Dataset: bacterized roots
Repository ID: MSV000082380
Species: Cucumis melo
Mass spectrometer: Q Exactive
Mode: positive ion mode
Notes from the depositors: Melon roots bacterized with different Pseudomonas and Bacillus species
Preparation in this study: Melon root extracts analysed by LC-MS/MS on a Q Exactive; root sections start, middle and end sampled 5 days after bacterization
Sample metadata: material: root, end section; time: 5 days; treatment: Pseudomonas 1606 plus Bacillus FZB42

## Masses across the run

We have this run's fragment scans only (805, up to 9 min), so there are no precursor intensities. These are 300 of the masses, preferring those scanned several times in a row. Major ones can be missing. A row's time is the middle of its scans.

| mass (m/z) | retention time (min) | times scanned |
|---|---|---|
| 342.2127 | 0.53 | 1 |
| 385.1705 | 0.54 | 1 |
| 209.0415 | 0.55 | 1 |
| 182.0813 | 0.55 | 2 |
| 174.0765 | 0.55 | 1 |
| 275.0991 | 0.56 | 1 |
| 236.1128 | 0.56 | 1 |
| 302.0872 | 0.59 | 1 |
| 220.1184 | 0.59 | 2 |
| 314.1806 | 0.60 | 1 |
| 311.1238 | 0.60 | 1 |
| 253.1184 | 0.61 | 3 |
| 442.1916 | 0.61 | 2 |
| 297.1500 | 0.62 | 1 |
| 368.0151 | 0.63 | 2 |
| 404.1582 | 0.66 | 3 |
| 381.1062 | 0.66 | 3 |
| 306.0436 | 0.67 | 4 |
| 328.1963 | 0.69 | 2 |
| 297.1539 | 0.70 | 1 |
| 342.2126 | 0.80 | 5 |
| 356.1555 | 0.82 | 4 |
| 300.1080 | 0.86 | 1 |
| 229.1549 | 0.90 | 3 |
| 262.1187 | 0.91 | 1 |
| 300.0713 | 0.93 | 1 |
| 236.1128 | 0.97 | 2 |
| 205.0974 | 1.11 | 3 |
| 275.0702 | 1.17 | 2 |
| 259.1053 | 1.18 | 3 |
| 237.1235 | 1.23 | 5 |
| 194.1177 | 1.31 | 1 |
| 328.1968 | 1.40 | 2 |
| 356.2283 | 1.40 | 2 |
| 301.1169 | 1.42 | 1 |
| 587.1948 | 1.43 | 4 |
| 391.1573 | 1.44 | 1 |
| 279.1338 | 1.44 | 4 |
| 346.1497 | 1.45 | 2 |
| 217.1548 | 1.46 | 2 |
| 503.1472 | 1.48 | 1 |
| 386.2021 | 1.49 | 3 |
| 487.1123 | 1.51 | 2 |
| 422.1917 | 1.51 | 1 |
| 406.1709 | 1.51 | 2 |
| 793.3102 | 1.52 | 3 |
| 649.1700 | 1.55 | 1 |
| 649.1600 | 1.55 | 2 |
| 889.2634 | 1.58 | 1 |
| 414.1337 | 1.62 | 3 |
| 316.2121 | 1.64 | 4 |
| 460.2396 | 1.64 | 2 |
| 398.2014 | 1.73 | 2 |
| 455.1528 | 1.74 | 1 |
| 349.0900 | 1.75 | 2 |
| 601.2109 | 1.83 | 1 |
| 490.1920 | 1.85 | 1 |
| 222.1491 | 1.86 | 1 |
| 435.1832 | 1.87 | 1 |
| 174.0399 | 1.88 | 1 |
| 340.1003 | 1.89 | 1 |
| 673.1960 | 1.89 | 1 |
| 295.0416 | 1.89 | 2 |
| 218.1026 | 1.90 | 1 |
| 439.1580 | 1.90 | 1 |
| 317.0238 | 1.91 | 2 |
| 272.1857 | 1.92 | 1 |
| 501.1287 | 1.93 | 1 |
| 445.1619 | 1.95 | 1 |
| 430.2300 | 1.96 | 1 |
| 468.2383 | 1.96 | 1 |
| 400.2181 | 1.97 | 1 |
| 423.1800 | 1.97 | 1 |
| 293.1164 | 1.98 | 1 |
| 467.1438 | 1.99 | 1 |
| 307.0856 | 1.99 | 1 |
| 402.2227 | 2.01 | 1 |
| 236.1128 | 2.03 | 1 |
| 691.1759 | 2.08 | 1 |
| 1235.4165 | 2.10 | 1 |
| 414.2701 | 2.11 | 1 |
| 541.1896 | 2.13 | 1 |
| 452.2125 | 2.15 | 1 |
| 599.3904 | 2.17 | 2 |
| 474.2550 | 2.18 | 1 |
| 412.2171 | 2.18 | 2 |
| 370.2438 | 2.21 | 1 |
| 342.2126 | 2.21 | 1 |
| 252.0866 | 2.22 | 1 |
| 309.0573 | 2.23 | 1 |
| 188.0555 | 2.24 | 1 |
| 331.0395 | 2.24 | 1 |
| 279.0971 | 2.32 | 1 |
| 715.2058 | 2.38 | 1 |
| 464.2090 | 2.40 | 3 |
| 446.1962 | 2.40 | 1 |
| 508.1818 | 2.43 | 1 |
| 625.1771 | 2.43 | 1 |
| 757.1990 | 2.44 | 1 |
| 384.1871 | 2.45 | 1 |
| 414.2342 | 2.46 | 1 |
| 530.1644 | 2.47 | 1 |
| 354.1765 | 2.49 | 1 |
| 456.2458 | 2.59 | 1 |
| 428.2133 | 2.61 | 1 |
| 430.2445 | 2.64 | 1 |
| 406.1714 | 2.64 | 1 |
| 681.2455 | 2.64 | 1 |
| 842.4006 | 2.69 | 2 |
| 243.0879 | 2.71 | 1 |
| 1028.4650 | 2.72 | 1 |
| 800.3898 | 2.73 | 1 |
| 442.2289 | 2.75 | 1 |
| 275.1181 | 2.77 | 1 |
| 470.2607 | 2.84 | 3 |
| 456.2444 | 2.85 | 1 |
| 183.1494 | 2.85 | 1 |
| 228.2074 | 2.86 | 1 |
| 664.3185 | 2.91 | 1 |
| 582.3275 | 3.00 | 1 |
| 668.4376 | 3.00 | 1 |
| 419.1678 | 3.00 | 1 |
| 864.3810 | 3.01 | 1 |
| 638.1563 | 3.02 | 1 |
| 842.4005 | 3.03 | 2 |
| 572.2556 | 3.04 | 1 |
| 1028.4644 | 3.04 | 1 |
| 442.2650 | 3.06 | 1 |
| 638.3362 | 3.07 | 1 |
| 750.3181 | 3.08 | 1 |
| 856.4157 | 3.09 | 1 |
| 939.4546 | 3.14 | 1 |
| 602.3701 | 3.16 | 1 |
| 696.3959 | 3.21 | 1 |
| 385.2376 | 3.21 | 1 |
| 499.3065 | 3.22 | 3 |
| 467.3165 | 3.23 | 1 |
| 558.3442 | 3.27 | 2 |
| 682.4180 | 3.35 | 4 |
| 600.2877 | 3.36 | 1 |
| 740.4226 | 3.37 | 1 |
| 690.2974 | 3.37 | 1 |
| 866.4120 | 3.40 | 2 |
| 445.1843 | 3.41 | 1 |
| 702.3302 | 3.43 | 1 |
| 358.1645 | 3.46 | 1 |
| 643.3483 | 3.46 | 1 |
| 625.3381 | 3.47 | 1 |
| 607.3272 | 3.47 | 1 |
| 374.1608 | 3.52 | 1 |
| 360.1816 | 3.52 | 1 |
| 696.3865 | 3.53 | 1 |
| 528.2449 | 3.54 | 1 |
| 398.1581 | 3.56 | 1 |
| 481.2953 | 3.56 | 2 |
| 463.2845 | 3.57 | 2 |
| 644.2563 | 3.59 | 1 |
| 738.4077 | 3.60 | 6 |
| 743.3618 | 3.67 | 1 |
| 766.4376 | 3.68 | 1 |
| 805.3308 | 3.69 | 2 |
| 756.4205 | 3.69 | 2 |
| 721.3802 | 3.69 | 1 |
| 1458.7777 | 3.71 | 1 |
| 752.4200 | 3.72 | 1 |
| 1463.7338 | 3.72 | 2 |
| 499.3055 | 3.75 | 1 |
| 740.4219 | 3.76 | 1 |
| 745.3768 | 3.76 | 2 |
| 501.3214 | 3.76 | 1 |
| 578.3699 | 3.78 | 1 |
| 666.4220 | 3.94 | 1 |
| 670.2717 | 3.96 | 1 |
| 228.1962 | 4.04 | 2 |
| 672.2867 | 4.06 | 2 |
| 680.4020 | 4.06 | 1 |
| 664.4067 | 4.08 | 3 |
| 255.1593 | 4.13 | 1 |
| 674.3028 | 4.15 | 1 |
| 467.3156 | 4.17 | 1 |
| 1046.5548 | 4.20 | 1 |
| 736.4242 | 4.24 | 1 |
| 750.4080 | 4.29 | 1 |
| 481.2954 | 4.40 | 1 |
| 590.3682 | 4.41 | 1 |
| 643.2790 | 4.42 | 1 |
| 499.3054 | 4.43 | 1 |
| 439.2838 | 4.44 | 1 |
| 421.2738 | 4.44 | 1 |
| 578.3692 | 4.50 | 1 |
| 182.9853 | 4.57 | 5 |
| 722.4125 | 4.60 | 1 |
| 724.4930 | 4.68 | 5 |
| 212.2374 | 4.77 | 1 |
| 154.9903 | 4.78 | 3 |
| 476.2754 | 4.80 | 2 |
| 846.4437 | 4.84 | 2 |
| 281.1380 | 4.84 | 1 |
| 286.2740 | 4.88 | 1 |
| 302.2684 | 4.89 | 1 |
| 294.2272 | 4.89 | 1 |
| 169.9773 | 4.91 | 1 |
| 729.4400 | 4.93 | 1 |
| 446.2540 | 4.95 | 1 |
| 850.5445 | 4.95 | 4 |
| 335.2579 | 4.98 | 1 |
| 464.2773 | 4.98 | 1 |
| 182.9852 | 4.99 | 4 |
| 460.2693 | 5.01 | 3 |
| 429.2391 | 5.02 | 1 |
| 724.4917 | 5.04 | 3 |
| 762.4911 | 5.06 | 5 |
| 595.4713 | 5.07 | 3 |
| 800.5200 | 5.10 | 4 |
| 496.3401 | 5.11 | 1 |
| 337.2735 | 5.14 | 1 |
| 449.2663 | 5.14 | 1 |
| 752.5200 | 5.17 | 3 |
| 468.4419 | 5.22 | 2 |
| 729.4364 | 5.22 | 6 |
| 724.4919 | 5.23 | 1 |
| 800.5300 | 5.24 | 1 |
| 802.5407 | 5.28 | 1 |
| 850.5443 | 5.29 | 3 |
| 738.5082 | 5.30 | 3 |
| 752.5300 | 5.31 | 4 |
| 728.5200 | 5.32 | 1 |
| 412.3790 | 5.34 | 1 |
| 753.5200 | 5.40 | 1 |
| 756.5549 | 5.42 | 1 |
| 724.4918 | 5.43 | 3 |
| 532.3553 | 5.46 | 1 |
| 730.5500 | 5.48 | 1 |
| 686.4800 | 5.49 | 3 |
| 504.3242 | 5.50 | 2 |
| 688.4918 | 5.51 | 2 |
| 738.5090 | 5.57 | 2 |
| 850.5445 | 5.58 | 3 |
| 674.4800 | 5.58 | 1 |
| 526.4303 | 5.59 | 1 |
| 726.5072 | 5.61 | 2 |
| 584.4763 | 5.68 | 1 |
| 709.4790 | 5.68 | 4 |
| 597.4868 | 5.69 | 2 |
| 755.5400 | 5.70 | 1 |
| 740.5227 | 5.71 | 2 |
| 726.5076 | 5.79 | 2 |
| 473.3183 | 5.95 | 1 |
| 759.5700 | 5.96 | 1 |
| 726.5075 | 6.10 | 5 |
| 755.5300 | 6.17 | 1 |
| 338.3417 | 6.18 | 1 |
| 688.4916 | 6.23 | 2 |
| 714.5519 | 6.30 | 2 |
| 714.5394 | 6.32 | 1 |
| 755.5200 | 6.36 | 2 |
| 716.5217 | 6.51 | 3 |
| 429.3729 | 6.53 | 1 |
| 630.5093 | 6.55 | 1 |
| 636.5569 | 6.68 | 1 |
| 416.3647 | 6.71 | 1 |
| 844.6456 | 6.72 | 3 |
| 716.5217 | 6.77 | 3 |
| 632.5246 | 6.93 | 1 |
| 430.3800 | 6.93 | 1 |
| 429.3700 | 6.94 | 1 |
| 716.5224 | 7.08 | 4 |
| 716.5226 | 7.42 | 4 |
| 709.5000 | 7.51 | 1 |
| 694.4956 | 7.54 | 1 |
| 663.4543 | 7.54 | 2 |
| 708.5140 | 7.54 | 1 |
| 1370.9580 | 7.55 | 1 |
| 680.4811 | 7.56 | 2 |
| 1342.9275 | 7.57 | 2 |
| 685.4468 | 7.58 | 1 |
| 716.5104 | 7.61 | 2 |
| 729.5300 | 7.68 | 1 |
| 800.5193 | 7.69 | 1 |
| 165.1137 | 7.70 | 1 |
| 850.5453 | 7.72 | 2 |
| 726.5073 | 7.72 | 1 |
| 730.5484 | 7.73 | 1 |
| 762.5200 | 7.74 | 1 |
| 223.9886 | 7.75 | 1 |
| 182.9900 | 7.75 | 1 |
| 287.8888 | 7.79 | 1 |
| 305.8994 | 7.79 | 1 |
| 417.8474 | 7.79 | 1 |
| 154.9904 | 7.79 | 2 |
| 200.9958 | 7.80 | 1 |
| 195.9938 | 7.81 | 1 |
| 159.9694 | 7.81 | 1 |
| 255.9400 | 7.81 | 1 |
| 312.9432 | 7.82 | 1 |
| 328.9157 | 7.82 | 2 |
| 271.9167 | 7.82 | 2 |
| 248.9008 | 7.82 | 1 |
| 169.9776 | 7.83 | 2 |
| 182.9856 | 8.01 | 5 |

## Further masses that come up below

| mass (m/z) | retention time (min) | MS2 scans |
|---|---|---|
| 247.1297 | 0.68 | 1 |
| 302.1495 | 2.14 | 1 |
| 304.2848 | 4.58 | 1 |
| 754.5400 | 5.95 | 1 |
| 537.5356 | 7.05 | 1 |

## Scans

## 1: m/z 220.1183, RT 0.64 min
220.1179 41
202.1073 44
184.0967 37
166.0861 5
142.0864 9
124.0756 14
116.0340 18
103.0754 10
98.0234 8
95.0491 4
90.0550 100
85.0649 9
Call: Putatively pantothenic acid (C9H17NO5, [M+H]+): C(O)C(C)(C)C(O)C(=O)NCCC(=O)O Isomers are not excluded.
Peak assignments:
- m/z 220.1179 C9H18NO5+ precursor
- m/z 202.1073 C9H16NO4+
- m/z 184.0967 C9H14NO3+
- m/z 166.0861 C9H12NO2+
- m/z 142.0864 C7H12NO2+
- m/z 124.0756 C7H10NO+
- m/z 116.0340 C4H6NO3+
- m/z 103.0754 C5H11O2+
- m/z 98.0234 C4H4NO2+
- m/z 95.0491 C6H7O+
- m/z 90.0550 C3H8NO2+
- m/z 85.0649 C5H9O+

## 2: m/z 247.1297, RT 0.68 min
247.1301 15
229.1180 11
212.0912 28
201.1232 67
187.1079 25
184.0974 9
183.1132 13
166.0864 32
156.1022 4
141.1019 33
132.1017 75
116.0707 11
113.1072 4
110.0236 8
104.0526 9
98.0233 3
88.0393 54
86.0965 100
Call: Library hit: aspartylleucine; C10H18N2O5; [M+H]+; NC(CC(=O)O)C(=O)NC(CC(C)C)C(=O)O. Regioisomers cannot be ruled out by MS2.
Peak assignments:
- m/z 247.1301 C10H19N2O5+ precursor
- m/z 229.1180 C10H17N2O4+
- m/z 212.0912 C10H14NO4+
- m/z 201.1232 C9H17N2O3+
- m/z 187.1079 C8H15N2O3+
- m/z 184.0974 C9H14NO3+
- m/z 183.1132 C9H15N2O2+
- m/z 166.0864 C9H12NO2+
- m/z 156.1022 C8H14NO2+
- m/z 141.1019 C7H13N2O+
- m/z 132.1017 C6H14NO2+
- m/z 116.0707 C5H10NO2+
- m/z 113.1072 C6H13N2+
- m/z 110.0236 C5H4NO2+
- m/z 98.0233 C4H4NO2+
- m/z 88.0393 C3H6NO2+
- m/z 86.0965 C5H12N+

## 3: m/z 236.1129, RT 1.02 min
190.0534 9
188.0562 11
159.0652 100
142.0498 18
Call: triacetin, CC(=O)OCC(COC(C)=O)OC(C)=O; C9H14O6, [M+NH4]+. No standard was run. (p = 0.96).
Structure candidates for C9H14O6 [M+NH4]+, most likely first:
- triacetin, CC(=O)OCC(COC(C)=O)OC(C)=O 0.96
- none of these 0.04
Peak assignments:
- m/z 188.0562 C7H10NO5+
- m/z 159.0652 C7H11O4+

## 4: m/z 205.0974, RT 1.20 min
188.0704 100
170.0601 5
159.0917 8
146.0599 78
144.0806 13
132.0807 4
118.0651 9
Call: Neutral formula C11H12N2O2 ([M+H]+); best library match Tryptophan, SMILES NC(Cc1c[nH]c2ccccc12)C(=O)O. The spectrum does not separate it from O=C(O)CNCc1c[nH]c2ccccc12.
Peak assignments:
- m/z 188.0704 C11H10NO2+
- m/z 170.0601 C11H8NO+
- m/z 159.0917 C10H11N2+
- m/z 146.0599 C9H8NO+
- m/z 144.0806 C10H10N+
- m/z 132.0807 C9H10N+
- m/z 118.0651 C8H8N+

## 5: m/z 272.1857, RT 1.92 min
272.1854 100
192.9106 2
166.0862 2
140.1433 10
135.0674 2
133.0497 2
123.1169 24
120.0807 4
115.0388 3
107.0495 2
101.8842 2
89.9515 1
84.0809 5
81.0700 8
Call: Tentatively COC(=O)CCC(=O)OC1CC(C)(C)NC(C)(C)C1 or a related isomer (C14H25NO4, [M+H]+). (p = 0.50).
Structure candidates for C14H25NO4 [M+H]+, most likely first:
- COC(=O)CCC(=O)OC1CC(C)(C)NC(C)(C)C1 0.38
- CC1(C)CC(OC(=O)CCCC(=O)O)CC(C)(C)N1 0.37
- none of these 0.25
Peak assignments:
- m/z 272.1854 C14H26NO4+ precursor
- m/z 140.1433 C9H18N+
- m/z 133.0497 C5H9O4+
- m/z 123.1169 C9H15+
- m/z 120.0807 C8H10N+
- m/z 115.0388 C5H7O3+
- m/z 107.0495 C7H7O+
- m/z 84.0809 C5H10N+
- m/z 81.0700 C6H9+

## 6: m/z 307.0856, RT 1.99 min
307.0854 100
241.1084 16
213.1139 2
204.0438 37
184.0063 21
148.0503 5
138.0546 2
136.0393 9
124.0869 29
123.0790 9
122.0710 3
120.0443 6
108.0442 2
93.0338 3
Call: Likely Cc1cc(C)nc(NS(=O)(=O)c2ccc(NC=O)cc2)n1 (C13H14N4O3S, [M+H]+). (p = 0.73).
Structure candidates for C13H14N4O3S [M+H]+, most likely first:
- Cc1cc(C)nc(NS(=O)(=O)c2ccc(NC=O)cc2)n1 0.73
- none of these 0.27
Peak assignments:
- m/z 307.0854 C13H15N4O3S+ precursor
- m/z 241.1084 C13H13N4O+
- m/z 213.1139 C12H13N4+
- m/z 204.0438 C6H10N3O3S+
- m/z 184.0063 C7H6NO3S+
- m/z 148.0503 C7H6N3O+
- m/z 138.0546 C7H8NO2+
- m/z 136.0393 C7H6NO2+
- m/z 124.0869 C6H10N3+
- m/z 123.0790 C6H9N3+•
- m/z 122.0710 C6H8N3+
- m/z 120.0443 C7H6NO+
- m/z 108.0442 C6H6NO+
- m/z 93.0338 C6H5O+

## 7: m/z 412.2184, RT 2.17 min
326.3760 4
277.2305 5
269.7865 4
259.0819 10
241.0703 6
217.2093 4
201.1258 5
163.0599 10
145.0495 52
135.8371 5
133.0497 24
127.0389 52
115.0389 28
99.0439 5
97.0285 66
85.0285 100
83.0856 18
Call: [M+NH4]+ of C17H30O10; probably 3-Hexenylvicianoside, CCC=CCCOC1OC(COC2OCC(O)C(O)C2O)C(O)C(O)C1O or a near isomer. (p = 0.74).
Structure candidates for C17H30O10 [M+NH4]+, most likely first:
- 3-Hexenylvicianoside, CCC=CCCOC1OC(COC2OCC(O)C(O)C2O)C(O)C(O)C1O 0.40
- CCC=CCCOC1OC(COC2OC(CO)C(O)C2O)C(O)C(O)C1O 0.09
- CCC=CCCOC1OC(COC2OCC(O)(CO)C2O)C(O)C(O)C1O 0.04
- none of these 0.47
Peak assignments:
- m/z 163.0599 C6H11O5+
- m/z 145.0495 C6H9O4+
- m/z 133.0497 C5H9O4+
- m/z 127.0389 C6H7O3+
- m/z 115.0389 C5H7O3+
- m/z 99.0439 C5H7O2+
- m/z 97.0285 C5H5O2+
- m/z 85.0285 C4H5O2+
- m/z 83.0856 C6H11+

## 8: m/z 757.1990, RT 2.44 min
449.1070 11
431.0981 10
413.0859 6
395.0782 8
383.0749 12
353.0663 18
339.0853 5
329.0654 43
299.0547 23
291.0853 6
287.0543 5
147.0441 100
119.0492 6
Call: Isoorientin 2''-[p-coumaroyl-(->6)-glucoside], O=C(C=Cc1ccc(O)cc1)OCC1OC(OC2C(c3c(O)cc4oc(-c5ccc(O)c(O)c5)cc(=O)c4c3O)OC(CO)C(O)C2O)C(O)C(O)C1O or a close isomer (C36H36O18, [M+H]+). (p = 0.99).
Structure candidates for C36H36O18 [M+H]+, most likely first:
- Isoorientin 2''-[p-coumaroyl-(->6)-glucoside], O=C(C=Cc1ccc(O)cc1)OCC1OC(OC2C(c3c(O)cc4oc(-c5ccc(O)c(O)c5)cc(=O)c4c3O)OC(CO)C(O)C2O)C(O)C(O)C1O 0.10
- O=C(C=Cc1ccc(O)cc1)OCC1OC(Oc2cc3oc(-c4ccc(O)c(O)c4)cc(=O)c3c(O)c2C2OC(CO)C(O)C(O)C2O)C(O)C(O)C1O (in silico) 0.07
- none of these 0.83
Peak assignments:
- m/z 449.1070 C21H21O11+
- m/z 431.0981 C21H19O10+
- m/z 413.0859 C21H17O9+
- m/z 383.0749 C20H15O8+
- m/z 353.0663 C19H13O7+
- m/z 339.0853 C19H15O6+
- m/z 329.0654 C17H13O7+
- m/z 299.0547 C16H11O6+
- m/z 287.0543 C15H11O6+
- m/z 147.0441 C9H7O2+
- m/z 119.0492 C8H7O+

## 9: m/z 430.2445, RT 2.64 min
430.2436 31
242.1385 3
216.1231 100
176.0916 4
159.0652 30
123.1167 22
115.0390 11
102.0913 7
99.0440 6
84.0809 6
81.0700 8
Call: Likely COC(=O)CCC(=O)OCCN1C(C)(C)CC(OC(=O)CCC(=O)OC)CC1(C)C (C21H35NO8, [M+H]+). (p = 0.78). Likely class: Carboxylic acids and derivatives.
Structure candidates for C21H35NO8 [M+H]+, most likely first:
- COC(=O)CCC(=O)OCCN1C(C)(C)CC(OC(=O)CCC(=O)OC)CC1(C)C 0.78
- none of these 0.22
Peak assignments:
- m/z 430.2436 C21H36NO8+ precursor
- m/z 216.1231 C10H18NO4+
- m/z 159.0652 C7H11O4+
- m/z 123.1167 C9H15+
- m/z 115.0390 C5H7O3+
- m/z 102.0913 C5H12NO+
- m/z 99.0440 C5H7O2+
- m/z 84.0809 C5H10N+ tetrahydropyridinium (piperidine type)
- m/z 81.0700 C6H9+

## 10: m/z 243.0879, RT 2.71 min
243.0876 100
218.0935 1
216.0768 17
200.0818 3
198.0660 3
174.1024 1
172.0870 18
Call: [M+H]+ of lumichrome (C12H10N4O2); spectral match. Cc1cc2nc3nc(O)nc(O)c3nc2cc1C.
Peak assignments:
- m/z 243.0876 C12H11N4O2+ precursor
- m/z 216.0768 C11H10N3O2+
- m/z 200.0818 C11H10N3O+
- m/z 198.0660 C11H8N3O+
- m/z 172.0870 C10H10N3+

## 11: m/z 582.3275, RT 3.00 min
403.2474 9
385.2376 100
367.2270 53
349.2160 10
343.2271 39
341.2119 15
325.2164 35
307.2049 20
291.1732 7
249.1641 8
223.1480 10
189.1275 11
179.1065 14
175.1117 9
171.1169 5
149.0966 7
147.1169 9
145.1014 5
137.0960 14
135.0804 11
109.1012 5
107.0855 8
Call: Tentatively CC(=O)C1C(O)CC2(C)C3CC=C4C(CC(OC5OC(CO)C(O)C(O)C5O)C(=O)C4(C)C)C3(C)C(=O)CC12C or a related isomer (C30H44O10, [M+NH4]+). (p = 0.51).
Structure candidates for C30H44O10 [M+NH4]+, most likely first:
- CC(=O)C1C(O)CC2(C)C3CC=C4C(CC(OC5OC(CO)C(O)C(O)C5O)C(=O)C4(C)C)C3(C)C(=O)CC12C 0.39
- none of these 0.61
Peak assignments:
- m/z 403.2474 C24H35O5+
- m/z 385.2376 C24H33O4+
- m/z 343.2271 C22H31O3+
- m/z 341.2119 C22H29O3+
- m/z 325.2164 C22H29O2+
- m/z 307.2049 C22H27O+
- m/z 249.1641 C19H21+
- m/z 223.1480 C17H19+
- m/z 189.1275 C13H17O+
- m/z 179.1065 C11H15O2+
- m/z 175.1117 C12H15O+
- m/z 171.1169 C13H15+
- m/z 149.0966 C10H13O+
- m/z 147.1169 C11H15+
- m/z 145.1014 C11H13+
- m/z 137.0960 C9H13O+
- m/z 135.0804 C9H11O+
- m/z 109.1012 C8H13+
- m/z 107.0855 C8H11+

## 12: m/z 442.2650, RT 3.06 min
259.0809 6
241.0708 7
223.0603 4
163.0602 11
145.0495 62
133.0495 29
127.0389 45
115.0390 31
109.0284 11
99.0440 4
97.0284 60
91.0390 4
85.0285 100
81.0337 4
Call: 2-octoxy-6-[[(2S,3R,4S,5R)-3,4,5-trihydroxyoxan-2-yl]oxymethyl]oxane-3,4,5-triol, C19H36O10, [M+NH4]+, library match (level 2). SMILES CCCCCCCCOC1OC(COC2OCC(O)C(O)C2O)C(O)C(O)C1O No standard was run, so an isomer is possible.
Peak assignments:
- m/z 241.0708 C11H13O6+
- m/z 223.0603 C11H11O5+
- m/z 163.0602 C6H11O5+
- m/z 145.0495 C6H9O4+
- m/z 133.0495 C5H9O4+
- m/z 127.0389 C6H7O3+
- m/z 115.0390 C5H7O3+
- m/z 109.0284 C6H5O2+
- m/z 99.0440 C5H7O2+
- m/z 97.0284 C5H5O2+
- m/z 91.0390 C3H7O3+
- m/z 85.0285 C4H5O2+

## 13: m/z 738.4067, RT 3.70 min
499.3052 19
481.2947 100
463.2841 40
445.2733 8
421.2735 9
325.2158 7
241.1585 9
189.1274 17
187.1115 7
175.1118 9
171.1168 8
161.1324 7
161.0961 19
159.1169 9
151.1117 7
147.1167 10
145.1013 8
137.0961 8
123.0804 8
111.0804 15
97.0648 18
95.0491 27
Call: C38H56O13, seen as [M+NH4]+. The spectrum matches Cucurbitacin B 2-O-beta-D-glucoside, CC(=O)OC(C)(C)C=CC(=O)C(C)(O)C1C(O)CC2(C)C3CC=C4C(CC(OC5OC(CO)C(O)C(O)C5O)C(=O)C4(C)C)C3(C)C(=O)CC12C (MSI level 2). Stereochemistry is not determined.
Peak assignments:
- m/z 481.2947 C30H41O5+
- m/z 421.2735 C28H37O3+
- m/z 325.2158 C22H29O2+
- m/z 241.1585 C17H21O+
- m/z 189.1274 C13H17O+
- m/z 187.1115 C13H15O+
- m/z 175.1118 C12H15O+
- m/z 171.1168 C13H15+
- m/z 161.1324 C12H17+
- m/z 161.0961 C11H13O+
- m/z 159.1169 C12H15+
- m/z 151.1117 C10H15O+
- m/z 147.1167 C11H15+
- m/z 145.1013 C11H13+
- m/z 137.0961 C9H13O+
- m/z 123.0804 C8H11O+
- m/z 111.0804 C7H11O+
- m/z 97.0648 C6H9O+
- m/z 95.0491 C6H7O+

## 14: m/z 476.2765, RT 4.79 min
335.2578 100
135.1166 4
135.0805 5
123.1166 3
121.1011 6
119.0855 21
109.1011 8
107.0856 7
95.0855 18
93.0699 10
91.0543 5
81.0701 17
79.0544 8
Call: Lipid: LPE 18:3 (C23H42NO7P, [M+H]+). Double-bond position and branching are not determined.
Peak assignments:
- m/z 335.2578 C21H35O3+
- m/z 135.0805 C9H11O+
- m/z 121.1011 C9H13+
- m/z 119.0855 C9H11+
- m/z 109.1011 C8H13+
- m/z 107.0856 C8H11+
- m/z 95.0855 C7H11+
- m/z 93.0699 C7H9+
- m/z 91.0543 C7H7+
- m/z 81.0701 C6H9+
- m/z 79.0544 C6H7+

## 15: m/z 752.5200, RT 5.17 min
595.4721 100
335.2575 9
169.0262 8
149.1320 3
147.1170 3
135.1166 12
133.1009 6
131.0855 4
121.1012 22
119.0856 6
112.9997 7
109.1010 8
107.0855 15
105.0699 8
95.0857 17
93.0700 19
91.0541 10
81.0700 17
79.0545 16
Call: Tentatively CCC=CCC=CCC=CCC=CCCCCC(=O)OC(COC(=O)CCCCCCCC=CCC=CCCCCCC)COP(=O)(O)OCC or a related isomer (C42H71O8P, [M+NH4]+). (p = 0.52).
Peak assignments:
- m/z 595.4721 C39H63O4+
- m/z 335.2575 C21H35O3+
- m/z 169.0262 C4H10O5P+
- m/z 135.1166 C10H15+
- m/z 133.1009 C10H13+
- m/z 121.1012 C9H13+
- m/z 119.0856 C9H11+
- m/z 112.9997 CH6O4P+
- m/z 109.1010 C8H13+
- m/z 107.0855 C8H11+
- m/z 105.0699 C8H9+
- m/z 95.0857 C7H11+
- m/z 93.0700 C7H9+
- m/z 91.0541 C7H7+
- m/z 81.0700 C6H9+
- m/z 79.0545 C6H7+

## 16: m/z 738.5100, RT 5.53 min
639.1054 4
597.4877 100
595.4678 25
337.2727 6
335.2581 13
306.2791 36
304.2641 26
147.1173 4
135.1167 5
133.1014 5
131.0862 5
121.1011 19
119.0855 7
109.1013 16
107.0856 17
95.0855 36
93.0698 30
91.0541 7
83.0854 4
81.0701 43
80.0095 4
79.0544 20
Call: [M+H]+ of PE 36:5, C41H72NO8P (rule-based lipid annotation). Only the total of carbons and double bonds is known.
Peak assignments:
- m/z 597.4877 C39H65O4+
- m/z 595.4678 C32H68O7P+
- m/z 337.2727 C21H37O3+
- m/z 335.2581 C21H35O3+
- m/z 306.2791 C20H36NO+
- m/z 304.2641 C20H34NO+
- m/z 147.1173 C11H15+
- m/z 135.1167 C10H15+
- m/z 133.1014 C10H13+
- m/z 131.0862 C10H11+
- m/z 121.1011 C9H13+
- m/z 119.0855 C9H11+
- m/z 109.1013 C8H13+
- m/z 107.0856 C8H11+
- m/z 95.0855 C7H11+
- m/z 93.0698 C7H9+
- m/z 91.0541 C7H7+
- m/z 81.0701 C6H9+
- m/z 79.0544 C6H7+

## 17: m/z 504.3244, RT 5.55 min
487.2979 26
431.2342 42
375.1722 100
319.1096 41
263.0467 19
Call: [M+NH4]+ of C29H43O4P; best candidate, uncertain: CC(C)(C)c1cc2c(c(C(C)(C)C)c1)OP(=O)(O)Oc1c(cc(C(C)(C)C)cc1C(C)(C)C)C2. (p = 0.63).
Structure candidates for C29H43O4P [M+NH4]+, most likely first:
- CC(C)(C)c1cc2c(c(C(C)(C)C)c1)OP(=O)(O)Oc1c(cc(C(C)(C)C)cc1C(C)(C)C)C2 0.63
- none of these 0.37
Peak assignments:
- m/z 487.2979 C29H44O4P+
- m/z 431.2342 C25H36O4P+
- m/z 375.1722 C21H28O4P+
- m/z 319.1096 C17H20O4P+
- m/z 263.0467 C13H12O4P+

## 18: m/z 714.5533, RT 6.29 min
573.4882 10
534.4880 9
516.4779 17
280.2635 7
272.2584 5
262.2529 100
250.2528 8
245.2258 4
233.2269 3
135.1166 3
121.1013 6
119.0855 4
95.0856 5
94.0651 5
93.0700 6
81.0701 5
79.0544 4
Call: Tentatively the lipid HexCer 34:2;O3 (C40H75NO9, [M+H]+). (p = 0.63).
Peak assignments:
- m/z 573.4882 C37H65O4+
- m/z 534.4880 C34H64NO3+
- m/z 516.4779 C34H62NO2+
- m/z 280.2635 C18H34NO+
- m/z 272.2584 C16H34NO2+
- m/z 262.2529 C18H32N+
- m/z 250.2528 C17H32N+
- m/z 245.2258 C18H29+
- m/z 121.1013 C9H13+
- m/z 95.0856 C7H11+
- m/z 94.0651 C6H8N+
- m/z 93.0700 C7H9+
- m/z 81.0701 C6H9+
- m/z 79.0544 C6H7+

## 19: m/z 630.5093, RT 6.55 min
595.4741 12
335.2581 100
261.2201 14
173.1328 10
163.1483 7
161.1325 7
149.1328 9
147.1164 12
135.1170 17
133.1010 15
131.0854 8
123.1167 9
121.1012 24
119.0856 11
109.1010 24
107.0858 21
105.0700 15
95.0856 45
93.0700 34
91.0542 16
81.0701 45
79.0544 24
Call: Fragments are those of a diacylglycerol. Mass fits DG 18:3_18:3, C39H64O5, as [M+NH4]+.
Peak assignments:
- m/z 595.4741 C39H63O4+
- m/z 335.2581 C21H35O3+
- m/z 173.1328 C13H17+
- m/z 163.1483 C12H19+
- m/z 161.1325 C12H17+
- m/z 149.1328 C11H17+
- m/z 147.1164 C11H15+
- m/z 135.1170 C10H15+
- m/z 133.1010 C10H13+
- m/z 131.0854 C10H11+
- m/z 123.1167 C9H15+
- m/z 121.1012 C9H13+
- m/z 119.0856 C9H11+
- m/z 109.1010 C8H13+
- m/z 107.0858 C8H11+
- m/z 105.0700 C8H9+
- m/z 95.0856 C7H11+
- m/z 93.0700 C7H9+
- m/z 91.0542 C7H7+
- m/z 81.0701 C6H9+
- m/z 79.0544 C6H7+

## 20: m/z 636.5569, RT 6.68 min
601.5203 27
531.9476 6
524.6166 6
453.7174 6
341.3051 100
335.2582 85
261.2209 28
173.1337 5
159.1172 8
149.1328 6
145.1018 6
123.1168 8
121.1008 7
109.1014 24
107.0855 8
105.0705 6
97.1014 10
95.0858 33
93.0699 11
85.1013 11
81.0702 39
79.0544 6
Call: Level 3: DG 18:0_18:3 | C39H70O5 | [M+NH4]+. Chain lengths come from the fragments; sn-positions and double-bond positions are open.
Peak assignments:
- m/z 601.5203 C39H69O4+
- m/z 341.3051 C21H41O3+
- m/z 335.2582 C21H35O3+
- m/z 261.2209 C18H29O+
- m/z 159.1172 C12H15+
- m/z 149.1328 C11H17+
- m/z 145.1018 C11H13+
- m/z 123.1168 C9H15+
- m/z 121.1008 C9H13+
- m/z 109.1014 C8H13+
- m/z 107.0855 C8H11+
- m/z 105.0705 C8H9+
- m/z 97.1014 C7H13+
- m/z 95.0858 C7H11+
- m/z 93.0699 C7H9+
- m/z 85.1013 C6H13+
- m/z 81.0702 C6H9+
- m/z 79.0544 C6H7+

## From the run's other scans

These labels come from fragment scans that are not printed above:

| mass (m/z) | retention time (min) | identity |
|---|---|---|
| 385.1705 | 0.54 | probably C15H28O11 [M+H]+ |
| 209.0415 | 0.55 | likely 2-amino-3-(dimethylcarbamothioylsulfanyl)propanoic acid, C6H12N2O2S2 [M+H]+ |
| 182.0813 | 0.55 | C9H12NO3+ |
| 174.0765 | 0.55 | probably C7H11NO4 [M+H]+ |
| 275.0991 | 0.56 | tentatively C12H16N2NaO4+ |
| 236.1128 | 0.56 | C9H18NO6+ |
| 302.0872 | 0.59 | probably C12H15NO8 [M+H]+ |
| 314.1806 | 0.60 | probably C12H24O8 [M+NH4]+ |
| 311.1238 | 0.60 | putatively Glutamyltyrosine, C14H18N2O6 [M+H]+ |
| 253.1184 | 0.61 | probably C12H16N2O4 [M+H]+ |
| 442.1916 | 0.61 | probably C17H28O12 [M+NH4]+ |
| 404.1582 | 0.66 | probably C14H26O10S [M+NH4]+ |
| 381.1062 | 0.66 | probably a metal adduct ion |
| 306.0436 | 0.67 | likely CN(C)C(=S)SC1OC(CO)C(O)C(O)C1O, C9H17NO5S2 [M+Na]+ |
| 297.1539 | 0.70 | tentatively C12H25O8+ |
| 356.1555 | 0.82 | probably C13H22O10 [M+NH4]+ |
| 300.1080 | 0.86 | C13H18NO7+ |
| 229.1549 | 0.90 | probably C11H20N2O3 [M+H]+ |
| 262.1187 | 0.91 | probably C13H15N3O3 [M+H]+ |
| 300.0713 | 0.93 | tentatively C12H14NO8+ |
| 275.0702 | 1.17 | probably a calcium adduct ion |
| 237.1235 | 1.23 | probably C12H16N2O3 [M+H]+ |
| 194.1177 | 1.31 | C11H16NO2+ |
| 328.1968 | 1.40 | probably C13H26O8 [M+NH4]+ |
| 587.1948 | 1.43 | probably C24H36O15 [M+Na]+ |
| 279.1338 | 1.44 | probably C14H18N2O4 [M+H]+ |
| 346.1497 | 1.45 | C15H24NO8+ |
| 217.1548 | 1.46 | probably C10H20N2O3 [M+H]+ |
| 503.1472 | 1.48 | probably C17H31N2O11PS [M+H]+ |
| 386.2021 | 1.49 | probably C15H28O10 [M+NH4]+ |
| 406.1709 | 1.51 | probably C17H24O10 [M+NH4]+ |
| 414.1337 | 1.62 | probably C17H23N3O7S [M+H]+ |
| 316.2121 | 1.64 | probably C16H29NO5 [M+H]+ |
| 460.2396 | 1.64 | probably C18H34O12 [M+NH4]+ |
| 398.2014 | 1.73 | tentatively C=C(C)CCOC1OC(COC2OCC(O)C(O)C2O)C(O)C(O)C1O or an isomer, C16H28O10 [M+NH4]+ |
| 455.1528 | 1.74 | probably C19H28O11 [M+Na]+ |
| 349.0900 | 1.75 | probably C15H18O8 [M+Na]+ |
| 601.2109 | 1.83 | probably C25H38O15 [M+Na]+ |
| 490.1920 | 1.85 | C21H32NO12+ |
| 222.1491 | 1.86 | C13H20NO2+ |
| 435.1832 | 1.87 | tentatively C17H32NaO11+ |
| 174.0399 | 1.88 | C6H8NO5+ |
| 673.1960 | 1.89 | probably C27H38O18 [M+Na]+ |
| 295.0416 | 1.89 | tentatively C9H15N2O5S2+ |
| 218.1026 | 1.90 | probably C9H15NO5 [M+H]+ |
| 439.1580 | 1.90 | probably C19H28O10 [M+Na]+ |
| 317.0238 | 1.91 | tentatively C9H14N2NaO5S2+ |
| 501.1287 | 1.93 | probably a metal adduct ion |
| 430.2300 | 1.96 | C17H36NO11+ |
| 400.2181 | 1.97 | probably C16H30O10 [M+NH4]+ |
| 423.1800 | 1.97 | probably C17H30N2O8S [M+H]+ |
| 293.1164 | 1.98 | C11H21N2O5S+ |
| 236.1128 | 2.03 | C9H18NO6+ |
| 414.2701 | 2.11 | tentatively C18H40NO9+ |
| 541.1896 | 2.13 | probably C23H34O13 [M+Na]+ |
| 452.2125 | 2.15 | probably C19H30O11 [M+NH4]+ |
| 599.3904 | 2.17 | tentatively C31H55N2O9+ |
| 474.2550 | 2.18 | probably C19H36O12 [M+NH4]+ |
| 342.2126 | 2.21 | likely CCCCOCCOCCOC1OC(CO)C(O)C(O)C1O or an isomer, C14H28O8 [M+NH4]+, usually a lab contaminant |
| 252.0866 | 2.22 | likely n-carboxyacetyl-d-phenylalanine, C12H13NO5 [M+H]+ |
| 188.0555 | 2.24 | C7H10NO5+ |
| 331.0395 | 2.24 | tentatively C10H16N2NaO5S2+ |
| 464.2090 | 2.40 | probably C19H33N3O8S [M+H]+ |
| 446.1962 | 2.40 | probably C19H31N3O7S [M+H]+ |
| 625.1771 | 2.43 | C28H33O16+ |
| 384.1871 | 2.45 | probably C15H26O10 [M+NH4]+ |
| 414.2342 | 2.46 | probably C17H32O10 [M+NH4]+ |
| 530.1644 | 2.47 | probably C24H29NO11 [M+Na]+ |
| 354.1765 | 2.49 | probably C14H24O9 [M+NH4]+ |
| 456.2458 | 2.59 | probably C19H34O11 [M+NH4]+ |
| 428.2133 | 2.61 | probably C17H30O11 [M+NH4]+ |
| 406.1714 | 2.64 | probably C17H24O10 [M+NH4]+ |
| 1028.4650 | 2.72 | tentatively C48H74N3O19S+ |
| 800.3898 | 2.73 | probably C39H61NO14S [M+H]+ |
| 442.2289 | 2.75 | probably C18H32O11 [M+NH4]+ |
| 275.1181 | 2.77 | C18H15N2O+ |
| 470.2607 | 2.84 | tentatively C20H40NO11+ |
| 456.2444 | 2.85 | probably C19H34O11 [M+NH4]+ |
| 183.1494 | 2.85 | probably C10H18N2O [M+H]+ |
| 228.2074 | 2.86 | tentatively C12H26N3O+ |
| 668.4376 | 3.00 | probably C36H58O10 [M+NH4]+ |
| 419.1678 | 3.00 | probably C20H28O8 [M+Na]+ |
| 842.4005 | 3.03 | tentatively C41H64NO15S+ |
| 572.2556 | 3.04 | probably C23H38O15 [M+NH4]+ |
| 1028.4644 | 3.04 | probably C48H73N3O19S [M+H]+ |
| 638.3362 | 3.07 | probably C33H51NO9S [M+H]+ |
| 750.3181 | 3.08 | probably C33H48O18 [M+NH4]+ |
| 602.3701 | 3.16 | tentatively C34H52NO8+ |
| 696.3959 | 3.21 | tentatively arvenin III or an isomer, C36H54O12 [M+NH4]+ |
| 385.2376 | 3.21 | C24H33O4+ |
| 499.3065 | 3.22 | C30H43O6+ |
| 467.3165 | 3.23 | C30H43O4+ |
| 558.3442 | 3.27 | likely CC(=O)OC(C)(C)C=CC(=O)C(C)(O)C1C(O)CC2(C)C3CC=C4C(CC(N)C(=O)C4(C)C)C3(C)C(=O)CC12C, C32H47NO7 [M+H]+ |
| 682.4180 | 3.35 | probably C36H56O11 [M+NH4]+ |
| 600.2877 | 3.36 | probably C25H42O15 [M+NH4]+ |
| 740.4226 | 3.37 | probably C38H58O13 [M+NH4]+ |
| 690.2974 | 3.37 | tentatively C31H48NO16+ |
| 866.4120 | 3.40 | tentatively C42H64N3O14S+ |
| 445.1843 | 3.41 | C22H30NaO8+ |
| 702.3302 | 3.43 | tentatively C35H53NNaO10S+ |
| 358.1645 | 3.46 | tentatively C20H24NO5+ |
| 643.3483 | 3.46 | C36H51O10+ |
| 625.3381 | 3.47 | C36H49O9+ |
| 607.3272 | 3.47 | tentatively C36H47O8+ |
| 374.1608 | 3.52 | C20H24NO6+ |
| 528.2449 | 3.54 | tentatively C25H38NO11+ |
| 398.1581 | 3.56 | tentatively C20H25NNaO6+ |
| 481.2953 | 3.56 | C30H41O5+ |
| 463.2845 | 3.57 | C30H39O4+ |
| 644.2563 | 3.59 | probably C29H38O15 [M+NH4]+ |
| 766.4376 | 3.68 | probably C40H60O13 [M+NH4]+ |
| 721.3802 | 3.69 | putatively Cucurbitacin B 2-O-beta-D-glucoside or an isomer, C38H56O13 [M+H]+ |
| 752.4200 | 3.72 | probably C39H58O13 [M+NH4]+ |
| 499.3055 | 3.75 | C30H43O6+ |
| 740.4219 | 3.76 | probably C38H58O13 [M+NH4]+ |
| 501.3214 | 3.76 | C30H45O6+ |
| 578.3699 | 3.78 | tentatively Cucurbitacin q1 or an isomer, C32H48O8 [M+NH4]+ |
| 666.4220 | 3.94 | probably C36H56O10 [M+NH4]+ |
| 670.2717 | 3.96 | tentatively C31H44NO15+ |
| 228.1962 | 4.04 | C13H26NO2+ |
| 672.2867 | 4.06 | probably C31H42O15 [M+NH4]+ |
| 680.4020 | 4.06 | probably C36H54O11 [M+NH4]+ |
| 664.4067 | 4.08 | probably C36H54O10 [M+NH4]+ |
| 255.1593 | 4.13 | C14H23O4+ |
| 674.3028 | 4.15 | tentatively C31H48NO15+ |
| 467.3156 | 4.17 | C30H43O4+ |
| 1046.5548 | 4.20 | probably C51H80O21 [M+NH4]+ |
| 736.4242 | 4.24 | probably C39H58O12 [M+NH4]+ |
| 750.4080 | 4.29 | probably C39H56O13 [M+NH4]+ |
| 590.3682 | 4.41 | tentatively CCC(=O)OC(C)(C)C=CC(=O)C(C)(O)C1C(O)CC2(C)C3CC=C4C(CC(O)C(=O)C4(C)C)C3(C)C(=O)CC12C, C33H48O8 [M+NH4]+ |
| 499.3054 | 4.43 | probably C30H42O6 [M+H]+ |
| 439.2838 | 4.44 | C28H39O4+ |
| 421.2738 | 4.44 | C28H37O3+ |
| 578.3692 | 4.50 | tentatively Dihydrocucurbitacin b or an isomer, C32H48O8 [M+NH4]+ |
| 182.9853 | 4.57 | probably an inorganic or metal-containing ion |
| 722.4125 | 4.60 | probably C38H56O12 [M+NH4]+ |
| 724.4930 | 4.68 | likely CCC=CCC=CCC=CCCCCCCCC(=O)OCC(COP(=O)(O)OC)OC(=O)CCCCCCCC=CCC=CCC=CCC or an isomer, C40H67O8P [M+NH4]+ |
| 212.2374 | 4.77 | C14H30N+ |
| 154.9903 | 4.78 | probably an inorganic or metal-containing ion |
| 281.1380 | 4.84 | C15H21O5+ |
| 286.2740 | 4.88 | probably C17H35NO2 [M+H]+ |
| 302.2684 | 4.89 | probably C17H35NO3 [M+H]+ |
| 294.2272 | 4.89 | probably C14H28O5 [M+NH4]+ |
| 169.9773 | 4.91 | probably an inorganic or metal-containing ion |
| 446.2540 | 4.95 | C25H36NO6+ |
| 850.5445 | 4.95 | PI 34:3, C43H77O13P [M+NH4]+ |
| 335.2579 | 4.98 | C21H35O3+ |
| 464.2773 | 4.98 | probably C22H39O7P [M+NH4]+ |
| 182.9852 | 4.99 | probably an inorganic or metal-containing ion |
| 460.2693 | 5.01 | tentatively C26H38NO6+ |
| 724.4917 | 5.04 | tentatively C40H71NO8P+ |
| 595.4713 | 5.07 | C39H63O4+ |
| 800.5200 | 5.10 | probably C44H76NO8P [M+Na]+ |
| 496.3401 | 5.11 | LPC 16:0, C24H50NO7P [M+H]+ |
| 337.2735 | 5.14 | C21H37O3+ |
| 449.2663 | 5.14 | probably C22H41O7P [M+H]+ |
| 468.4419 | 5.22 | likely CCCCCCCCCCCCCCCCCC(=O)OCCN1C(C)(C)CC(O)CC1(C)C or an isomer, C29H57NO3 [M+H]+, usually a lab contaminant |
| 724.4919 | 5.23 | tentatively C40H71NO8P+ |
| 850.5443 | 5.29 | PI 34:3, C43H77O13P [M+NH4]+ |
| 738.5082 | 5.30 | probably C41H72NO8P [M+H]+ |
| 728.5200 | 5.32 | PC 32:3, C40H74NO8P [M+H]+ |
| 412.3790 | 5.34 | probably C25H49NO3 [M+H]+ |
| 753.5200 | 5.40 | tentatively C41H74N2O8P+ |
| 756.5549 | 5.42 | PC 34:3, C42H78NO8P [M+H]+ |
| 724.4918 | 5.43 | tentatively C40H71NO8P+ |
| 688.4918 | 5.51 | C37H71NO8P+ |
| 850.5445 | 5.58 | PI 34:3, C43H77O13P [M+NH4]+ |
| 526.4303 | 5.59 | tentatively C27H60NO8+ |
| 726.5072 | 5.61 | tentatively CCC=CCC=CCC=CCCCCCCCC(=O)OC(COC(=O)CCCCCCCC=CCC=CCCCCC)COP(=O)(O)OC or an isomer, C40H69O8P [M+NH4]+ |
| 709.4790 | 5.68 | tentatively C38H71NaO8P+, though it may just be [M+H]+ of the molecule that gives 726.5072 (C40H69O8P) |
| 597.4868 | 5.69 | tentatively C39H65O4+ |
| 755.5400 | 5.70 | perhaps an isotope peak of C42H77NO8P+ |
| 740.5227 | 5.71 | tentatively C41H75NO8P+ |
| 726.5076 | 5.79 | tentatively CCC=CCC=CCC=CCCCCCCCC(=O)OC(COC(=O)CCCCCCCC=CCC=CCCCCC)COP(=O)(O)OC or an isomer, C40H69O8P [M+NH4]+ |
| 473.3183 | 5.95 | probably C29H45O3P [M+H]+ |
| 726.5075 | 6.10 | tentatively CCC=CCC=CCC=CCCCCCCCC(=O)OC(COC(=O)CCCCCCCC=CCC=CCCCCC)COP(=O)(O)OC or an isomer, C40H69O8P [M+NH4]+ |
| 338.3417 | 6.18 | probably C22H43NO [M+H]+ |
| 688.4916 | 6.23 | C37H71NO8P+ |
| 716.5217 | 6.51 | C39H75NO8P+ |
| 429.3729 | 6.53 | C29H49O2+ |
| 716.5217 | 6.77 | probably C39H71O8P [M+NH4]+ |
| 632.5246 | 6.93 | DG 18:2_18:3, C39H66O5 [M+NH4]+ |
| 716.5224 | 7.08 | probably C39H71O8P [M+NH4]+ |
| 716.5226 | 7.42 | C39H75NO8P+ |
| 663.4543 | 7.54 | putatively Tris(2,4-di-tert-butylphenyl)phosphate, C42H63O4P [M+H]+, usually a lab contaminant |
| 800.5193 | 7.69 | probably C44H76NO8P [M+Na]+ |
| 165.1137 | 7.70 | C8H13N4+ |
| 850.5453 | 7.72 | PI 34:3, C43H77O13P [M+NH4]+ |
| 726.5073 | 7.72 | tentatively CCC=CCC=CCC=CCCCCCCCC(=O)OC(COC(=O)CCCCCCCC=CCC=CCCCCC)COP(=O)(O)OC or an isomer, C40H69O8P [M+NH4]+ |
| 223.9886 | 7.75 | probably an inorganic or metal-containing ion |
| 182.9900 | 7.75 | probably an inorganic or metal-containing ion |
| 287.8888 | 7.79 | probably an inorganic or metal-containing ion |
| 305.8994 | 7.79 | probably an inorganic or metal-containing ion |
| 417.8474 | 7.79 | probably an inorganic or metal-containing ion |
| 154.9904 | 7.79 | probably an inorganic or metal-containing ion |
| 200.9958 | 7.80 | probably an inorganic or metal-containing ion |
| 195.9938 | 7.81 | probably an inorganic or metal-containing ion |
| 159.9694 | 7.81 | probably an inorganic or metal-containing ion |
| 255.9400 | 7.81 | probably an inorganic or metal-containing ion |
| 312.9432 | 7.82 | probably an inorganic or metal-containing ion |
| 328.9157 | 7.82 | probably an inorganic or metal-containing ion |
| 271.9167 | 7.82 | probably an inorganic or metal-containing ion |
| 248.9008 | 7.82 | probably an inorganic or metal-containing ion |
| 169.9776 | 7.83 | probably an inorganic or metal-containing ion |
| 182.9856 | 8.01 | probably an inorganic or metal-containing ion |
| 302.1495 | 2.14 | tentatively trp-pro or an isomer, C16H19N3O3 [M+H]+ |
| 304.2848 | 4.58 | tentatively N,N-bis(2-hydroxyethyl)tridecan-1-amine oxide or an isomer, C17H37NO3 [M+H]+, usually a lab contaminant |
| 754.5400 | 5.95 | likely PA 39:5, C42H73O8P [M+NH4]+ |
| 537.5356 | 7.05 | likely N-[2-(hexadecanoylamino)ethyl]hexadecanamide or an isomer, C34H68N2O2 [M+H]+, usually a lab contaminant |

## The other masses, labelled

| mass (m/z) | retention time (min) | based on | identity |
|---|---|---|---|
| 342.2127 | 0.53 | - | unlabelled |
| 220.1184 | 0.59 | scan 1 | putatively pantothenic acid, C9H17NO5 [M+H]+ |
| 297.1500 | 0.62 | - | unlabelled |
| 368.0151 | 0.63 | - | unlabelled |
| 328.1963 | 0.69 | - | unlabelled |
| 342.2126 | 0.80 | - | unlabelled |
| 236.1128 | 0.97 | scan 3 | triacetin, C9H14O6 [M+NH4]+ |
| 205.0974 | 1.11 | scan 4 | putatively Tryptophan or an isomer, C11H12N2O2 [M+H]+ |
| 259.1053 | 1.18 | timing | probably [M+Na]+ of the molecule that gives 237.1235 (C12H16N2O3) |
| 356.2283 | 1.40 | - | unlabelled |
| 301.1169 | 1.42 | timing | probably [M+Na]+ of the molecule that gives 279.1338 (C14H18N2O4) |
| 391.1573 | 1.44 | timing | probably [M+Na]+ of the molecule that gives 386.2021 (C15H28O10) |
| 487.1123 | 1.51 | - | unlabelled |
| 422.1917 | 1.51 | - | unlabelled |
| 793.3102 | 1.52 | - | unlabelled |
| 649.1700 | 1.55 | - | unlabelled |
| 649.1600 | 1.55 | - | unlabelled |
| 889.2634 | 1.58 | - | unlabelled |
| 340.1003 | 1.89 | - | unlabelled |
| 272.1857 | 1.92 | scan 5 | tentatively COC(=O)CCC(=O)OC1CC(C)(C)NC(C)(C)C1 or an isomer, C14H25NO4 [M+H]+, usually a lab contaminant |
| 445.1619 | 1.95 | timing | probably [M+Na]+ of the molecule that gives 423.1800 (C17H30N2O8S) |
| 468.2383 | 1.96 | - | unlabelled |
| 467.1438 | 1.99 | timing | probably [M+2Na-H]+ of the molecule that gives 423.1800 (C17H30N2O8S) |
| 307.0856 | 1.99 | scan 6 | likely Cc1cc(C)nc(NS(=O)(=O)c2ccc(NC=O)cc2)n1, C13H14N4O3S [M+H]+ |
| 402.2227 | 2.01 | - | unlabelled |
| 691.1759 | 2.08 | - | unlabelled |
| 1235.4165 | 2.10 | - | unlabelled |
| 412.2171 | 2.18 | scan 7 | likely 3-Hexenylvicianoside or an isomer, C17H30O10 [M+NH4]+ |
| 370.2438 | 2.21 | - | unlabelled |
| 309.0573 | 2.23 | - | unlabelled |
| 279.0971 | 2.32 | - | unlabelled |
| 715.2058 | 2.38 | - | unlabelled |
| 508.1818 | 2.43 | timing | probably [M+H]+ of the molecule that gives 530.1644 (C24H29NO11) |
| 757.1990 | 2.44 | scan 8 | Isoorientin 2''-[p-coumaroyl-(->6)-glucoside] or an isomer, C36H36O18 [M+H]+ |
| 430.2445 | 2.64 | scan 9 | likely COC(=O)CCC(=O)OCCN1C(C)(C)CC(OC(=O)CCC(=O)OC)CC1(C)C, C21H35NO8 [M+H]+, usually a lab contaminant |
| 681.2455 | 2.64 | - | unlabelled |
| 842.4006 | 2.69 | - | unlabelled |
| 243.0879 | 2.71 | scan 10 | putatively lumichrome, C12H10N4O2 [M+H]+ |
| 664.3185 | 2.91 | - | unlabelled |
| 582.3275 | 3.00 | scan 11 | tentatively CC(=O)C1C(O)CC2(C)C3CC=C4C(CC(OC5OC(CO)C(O)C(O)C5O)C(=O)C4(C)C)C3(C)C(=O)CC12C or an isomer, C30H44O10 [M+NH4]+ |
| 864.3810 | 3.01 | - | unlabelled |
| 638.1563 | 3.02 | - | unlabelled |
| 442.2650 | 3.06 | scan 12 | putatively 2-octoxy-6-[[(2S,3R,4S,5R)-3,4,5-trihydroxyoxan-2-yl]oxymethyl]oxane-3,4,5-triol or an isomer, C19H36O10 [M+NH4]+ |
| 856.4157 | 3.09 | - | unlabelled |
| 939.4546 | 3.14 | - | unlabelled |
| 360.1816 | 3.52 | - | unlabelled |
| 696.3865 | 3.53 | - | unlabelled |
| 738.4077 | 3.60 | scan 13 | putatively Cucurbitacin B 2-O-beta-D-glucoside or an isomer, C38H56O13 [M+NH4]+ |
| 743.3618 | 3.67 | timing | probably [M+Na]+ of the molecule that gives 738.4077 (putatively Cucurbitacin B 2-O-beta-D-glucoside or an isomer) |
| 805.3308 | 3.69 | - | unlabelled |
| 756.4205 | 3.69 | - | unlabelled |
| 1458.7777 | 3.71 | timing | probably [2M+NH4]+ of the molecule that gives 721.3802 (putatively Cucurbitacin B 2-O-beta-D-glucoside or an isomer) |
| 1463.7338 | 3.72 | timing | probably [2M+Na]+ of the molecule that gives 721.3802 (putatively Cucurbitacin B 2-O-beta-D-glucoside or an isomer) |
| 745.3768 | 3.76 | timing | probably [M+Na]+ of the molecule that gives 740.4219 (C38H58O13) |
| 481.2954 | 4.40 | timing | probably [M+H-H2O]+ of the molecule that gives 499.3054 (C30H42O6) |
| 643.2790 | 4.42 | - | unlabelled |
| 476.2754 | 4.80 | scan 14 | LPE 18:3, C23H42NO7P [M+H]+ |
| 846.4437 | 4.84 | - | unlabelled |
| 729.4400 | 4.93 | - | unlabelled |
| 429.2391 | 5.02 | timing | probably [M+H-H2O]+ of the molecule that gives 464.2773 (C22H39O7P) |
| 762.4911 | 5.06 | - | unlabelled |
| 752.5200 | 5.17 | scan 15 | tentatively CCC=CCC=CCC=CCC=CCCCCC(=O)OC(COC(=O)CCCCCCCC=CCC=CCCCCCC)COP(=O)(O)OCC or an isomer, C42H71O8P [M+NH4]+ |
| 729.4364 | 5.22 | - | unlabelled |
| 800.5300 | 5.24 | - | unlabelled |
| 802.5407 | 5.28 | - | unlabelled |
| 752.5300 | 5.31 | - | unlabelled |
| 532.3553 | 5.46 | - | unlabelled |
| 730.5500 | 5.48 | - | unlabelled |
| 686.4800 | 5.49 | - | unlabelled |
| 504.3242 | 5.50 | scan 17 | tentatively CC(C)(C)c1cc2c(c(C(C)(C)C)c1)OP(=O)(O)Oc1c(cc(C(C)(C)C)cc1C(C)(C)C)C2, C29H43O4P [M+NH4]+, usually a lab contaminant |
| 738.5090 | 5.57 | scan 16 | PE 36:5, C41H72NO8P [M+H]+ |
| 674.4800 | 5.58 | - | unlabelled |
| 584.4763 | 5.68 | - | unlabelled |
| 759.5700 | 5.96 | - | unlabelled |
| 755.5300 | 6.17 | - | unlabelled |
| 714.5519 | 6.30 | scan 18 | tentatively HexCer 34:2;O3, C40H75NO9 [M+H]+ |
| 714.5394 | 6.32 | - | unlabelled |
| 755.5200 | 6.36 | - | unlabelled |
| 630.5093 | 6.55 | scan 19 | DG 18:3_18:3, C39H64O5 [M+NH4]+ |
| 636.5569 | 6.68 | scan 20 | DG 18:0_18:3, C39H70O5 [M+NH4]+ |
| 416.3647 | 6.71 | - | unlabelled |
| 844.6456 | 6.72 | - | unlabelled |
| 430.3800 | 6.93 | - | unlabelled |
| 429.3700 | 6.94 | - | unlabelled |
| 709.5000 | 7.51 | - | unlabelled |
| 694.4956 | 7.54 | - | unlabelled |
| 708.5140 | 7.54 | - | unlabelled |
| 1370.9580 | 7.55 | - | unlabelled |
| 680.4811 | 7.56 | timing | probably [M+NH4]+ of the molecule that gives 663.4543 (putatively Tris(2,4-di-tert-butylphenyl)phosphate), usually a lab contaminant |
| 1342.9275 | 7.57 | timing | probably [2M+NH4]+ of the molecule that gives 663.4543 (putatively Tris(2,4-di-tert-butylphenyl)phosphate), usually a lab contaminant |
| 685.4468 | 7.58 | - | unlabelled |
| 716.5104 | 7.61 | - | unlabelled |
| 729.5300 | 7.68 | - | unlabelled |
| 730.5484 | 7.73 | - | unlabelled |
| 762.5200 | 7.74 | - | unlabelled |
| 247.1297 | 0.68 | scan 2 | putatively aspartylleucine or an isomer, C10H18N2O5 [M+H]+ |

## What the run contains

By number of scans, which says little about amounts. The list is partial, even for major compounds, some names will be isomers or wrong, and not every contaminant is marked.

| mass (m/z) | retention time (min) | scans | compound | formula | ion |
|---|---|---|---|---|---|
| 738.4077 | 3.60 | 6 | putatively Cucurbitacin B 2-O-beta-D-glucoside or an isomer | C38H56O13 | [M+NH4]+ |
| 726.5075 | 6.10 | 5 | tentatively CCC=CCC=CCC=CCCCCCCCC(=O)OC(COC(=O)CCCCCCCC=CCC=CCCCCC)COP(=O)(O)OC or an isomer | C40H69O8P | [M+NH4]+ |
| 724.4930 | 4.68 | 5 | likely CCC=CCC=CCC=CCCCCCCCC(=O)OCC(COP(=O)(O)OC)OC(=O)CCCCCCCC=CCC=CCC=CCC or an isomer | C40H67O8P | [M+NH4]+ |
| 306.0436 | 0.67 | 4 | likely CN(C)C(=S)SC1OC(CO)C(O)C(O)C1O | C9H17NO5S2 | [M+Na]+ |
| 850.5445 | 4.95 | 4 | PI 34:3 | C43H77O13P | [M+NH4]+ |
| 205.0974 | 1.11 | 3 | putatively Tryptophan or an isomer | C11H12N2O2 | [M+H]+ |
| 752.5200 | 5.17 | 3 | tentatively CCC=CCC=CCC=CCC=CCCCCC(=O)OC(COC(=O)CCCCCCCC=CCC=CCCCCCC)COP(=O)(O)OCC or an isomer | C42H71O8P | [M+NH4]+ |
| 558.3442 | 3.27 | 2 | likely CC(=O)OC(C)(C)C=CC(=O)C(C)(O)C1C(O)CC2(C)C3CC=C4C(CC(N)C(=O)C4(C)C)C3(C)C(=O)CC12C | C32H47NO7 | [M+H]+ |
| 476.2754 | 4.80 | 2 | LPE 18:3 | C23H42NO7P | [M+H]+ |
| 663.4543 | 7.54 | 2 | putatively Tris(2,4-di-tert-butylphenyl)phosphate, usually a lab contaminant | C42H63O4P | [M+H]+ |
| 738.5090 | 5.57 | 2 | PE 36:5 | C41H72NO8P | [M+H]+ |
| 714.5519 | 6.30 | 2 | tentatively HexCer 34:2;O3 | C40H75NO9 | [M+H]+ |
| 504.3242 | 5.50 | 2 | tentatively CC(C)(C)c1cc2c(c(C(C)(C)C)c1)OP(=O)(O)Oc1c(cc(C(C)(C)C)cc1C(C)(C)C)C2, usually a lab contaminant | C29H43O4P | [M+NH4]+ |
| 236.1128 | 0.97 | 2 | triacetin | C9H14O6 | [M+NH4]+ |
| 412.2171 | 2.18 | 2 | likely 3-Hexenylvicianoside or an isomer | C17H30O10 | [M+NH4]+ |
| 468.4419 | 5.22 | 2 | likely CCCCCCCCCCCCCCCCCC(=O)OCCN1C(C)(C)CC(O)CC1(C)C or an isomer, usually a lab contaminant | C29H57NO3 | [M+H]+ |
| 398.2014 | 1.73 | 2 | tentatively C=C(C)CCOC1OC(COC2OCC(O)C(O)C2O)C(O)C(O)C1O or an isomer | C16H28O10 | [M+NH4]+ |
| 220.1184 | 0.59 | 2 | putatively pantothenic acid | C9H17NO5 | [M+H]+ |
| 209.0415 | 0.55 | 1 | likely 2-amino-3-(dimethylcarbamothioylsulfanyl)propanoic acid | C6H12N2O2S2 | [M+H]+ |
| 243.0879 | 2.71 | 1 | putatively lumichrome | C12H10N4O2 | [M+H]+ |
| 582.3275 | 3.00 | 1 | tentatively CC(=O)C1C(O)CC2(C)C3CC=C4C(CC(OC5OC(CO)C(O)C(O)C5O)C(=O)C4(C)C)C3(C)C(=O)CC12C or an isomer | C30H44O10 | [M+NH4]+ |
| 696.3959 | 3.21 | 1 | tentatively arvenin III or an isomer | C36H54O12 | [M+NH4]+ |
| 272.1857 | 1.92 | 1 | tentatively COC(=O)CCC(=O)OC1CC(C)(C)NC(C)(C)C1 or an isomer, usually a lab contaminant | C14H25NO4 | [M+H]+ |
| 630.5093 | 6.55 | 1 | DG 18:3_18:3 | C39H64O5 | [M+NH4]+ |
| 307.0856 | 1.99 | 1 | likely Cc1cc(C)nc(NS(=O)(=O)c2ccc(NC=O)cc2)n1 | C13H14N4O3S | [M+H]+ |
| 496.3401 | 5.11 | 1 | LPC 16:0 | C24H50NO7P | [M+H]+ |
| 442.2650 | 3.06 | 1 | putatively 2-octoxy-6-[[(2S,3R,4S,5R)-3,4,5-trihydroxyoxan-2-yl]oxymethyl]oxane-3,4,5-triol or an isomer | C19H36O10 | [M+NH4]+ |
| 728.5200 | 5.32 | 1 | PC 32:3 | C40H74NO8P | [M+H]+ |
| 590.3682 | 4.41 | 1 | tentatively CCC(=O)OC(C)(C)C=CC(=O)C(C)(O)C1C(O)CC2(C)C3CC=C4C(CC(O)C(=O)C4(C)C)C3(C)C(=O)CC12C | C33H48O8 | [M+NH4]+ |
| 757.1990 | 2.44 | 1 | Isoorientin 2''-[p-coumaroyl-(->6)-glucoside] or an isomer | C36H36O18 | [M+H]+ |
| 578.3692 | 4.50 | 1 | tentatively Dihydrocucurbitacin b or an isomer | C32H48O8 | [M+NH4]+ |
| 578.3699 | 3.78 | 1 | tentatively Cucurbitacin q1 or an isomer | C32H48O8 | [M+NH4]+ |
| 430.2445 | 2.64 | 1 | likely COC(=O)CCC(=O)OCCN1C(C)(C)CC(OC(=O)CCC(=O)OC)CC1(C)C, usually a lab contaminant | C21H35NO8 | [M+H]+ |
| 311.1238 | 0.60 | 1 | putatively Glutamyltyrosine | C14H18N2O6 | [M+H]+ |
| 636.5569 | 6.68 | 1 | DG 18:0_18:3 | C39H70O5 | [M+NH4]+ |
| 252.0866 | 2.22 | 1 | likely n-carboxyacetyl-d-phenylalanine | C12H13NO5 | [M+H]+ |
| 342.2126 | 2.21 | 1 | likely CCCCOCCOCCOC1OC(CO)C(O)C(O)C1O or an isomer, usually a lab contaminant | C14H28O8 | [M+NH4]+ |
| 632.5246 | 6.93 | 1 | DG 18:2_18:3 | C39H66O5 | [M+NH4]+ |
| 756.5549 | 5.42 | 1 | PC 34:3 | C42H78NO8P | [M+H]+ |
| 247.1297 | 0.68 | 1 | putatively aspartylleucine or an isomer | C10H18N2O5 | [M+H]+ |
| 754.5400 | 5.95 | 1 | likely PA 39:5 | C42H73O8P | [M+NH4]+ |
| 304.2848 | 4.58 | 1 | tentatively N,N-bis(2-hydroxyethyl)tridecan-1-amine oxide or an isomer, usually a lab contaminant | C17H37NO3 | [M+H]+ |
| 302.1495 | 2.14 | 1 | tentatively trp-pro or an isomer | C16H19N3O3 | [M+H]+ |
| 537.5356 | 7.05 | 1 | likely N-[2-(hexadecanoylamino)ethyl]hexadecanamide or an isomer, usually a lab contaminant | C34H68N2O2 | [M+H]+ |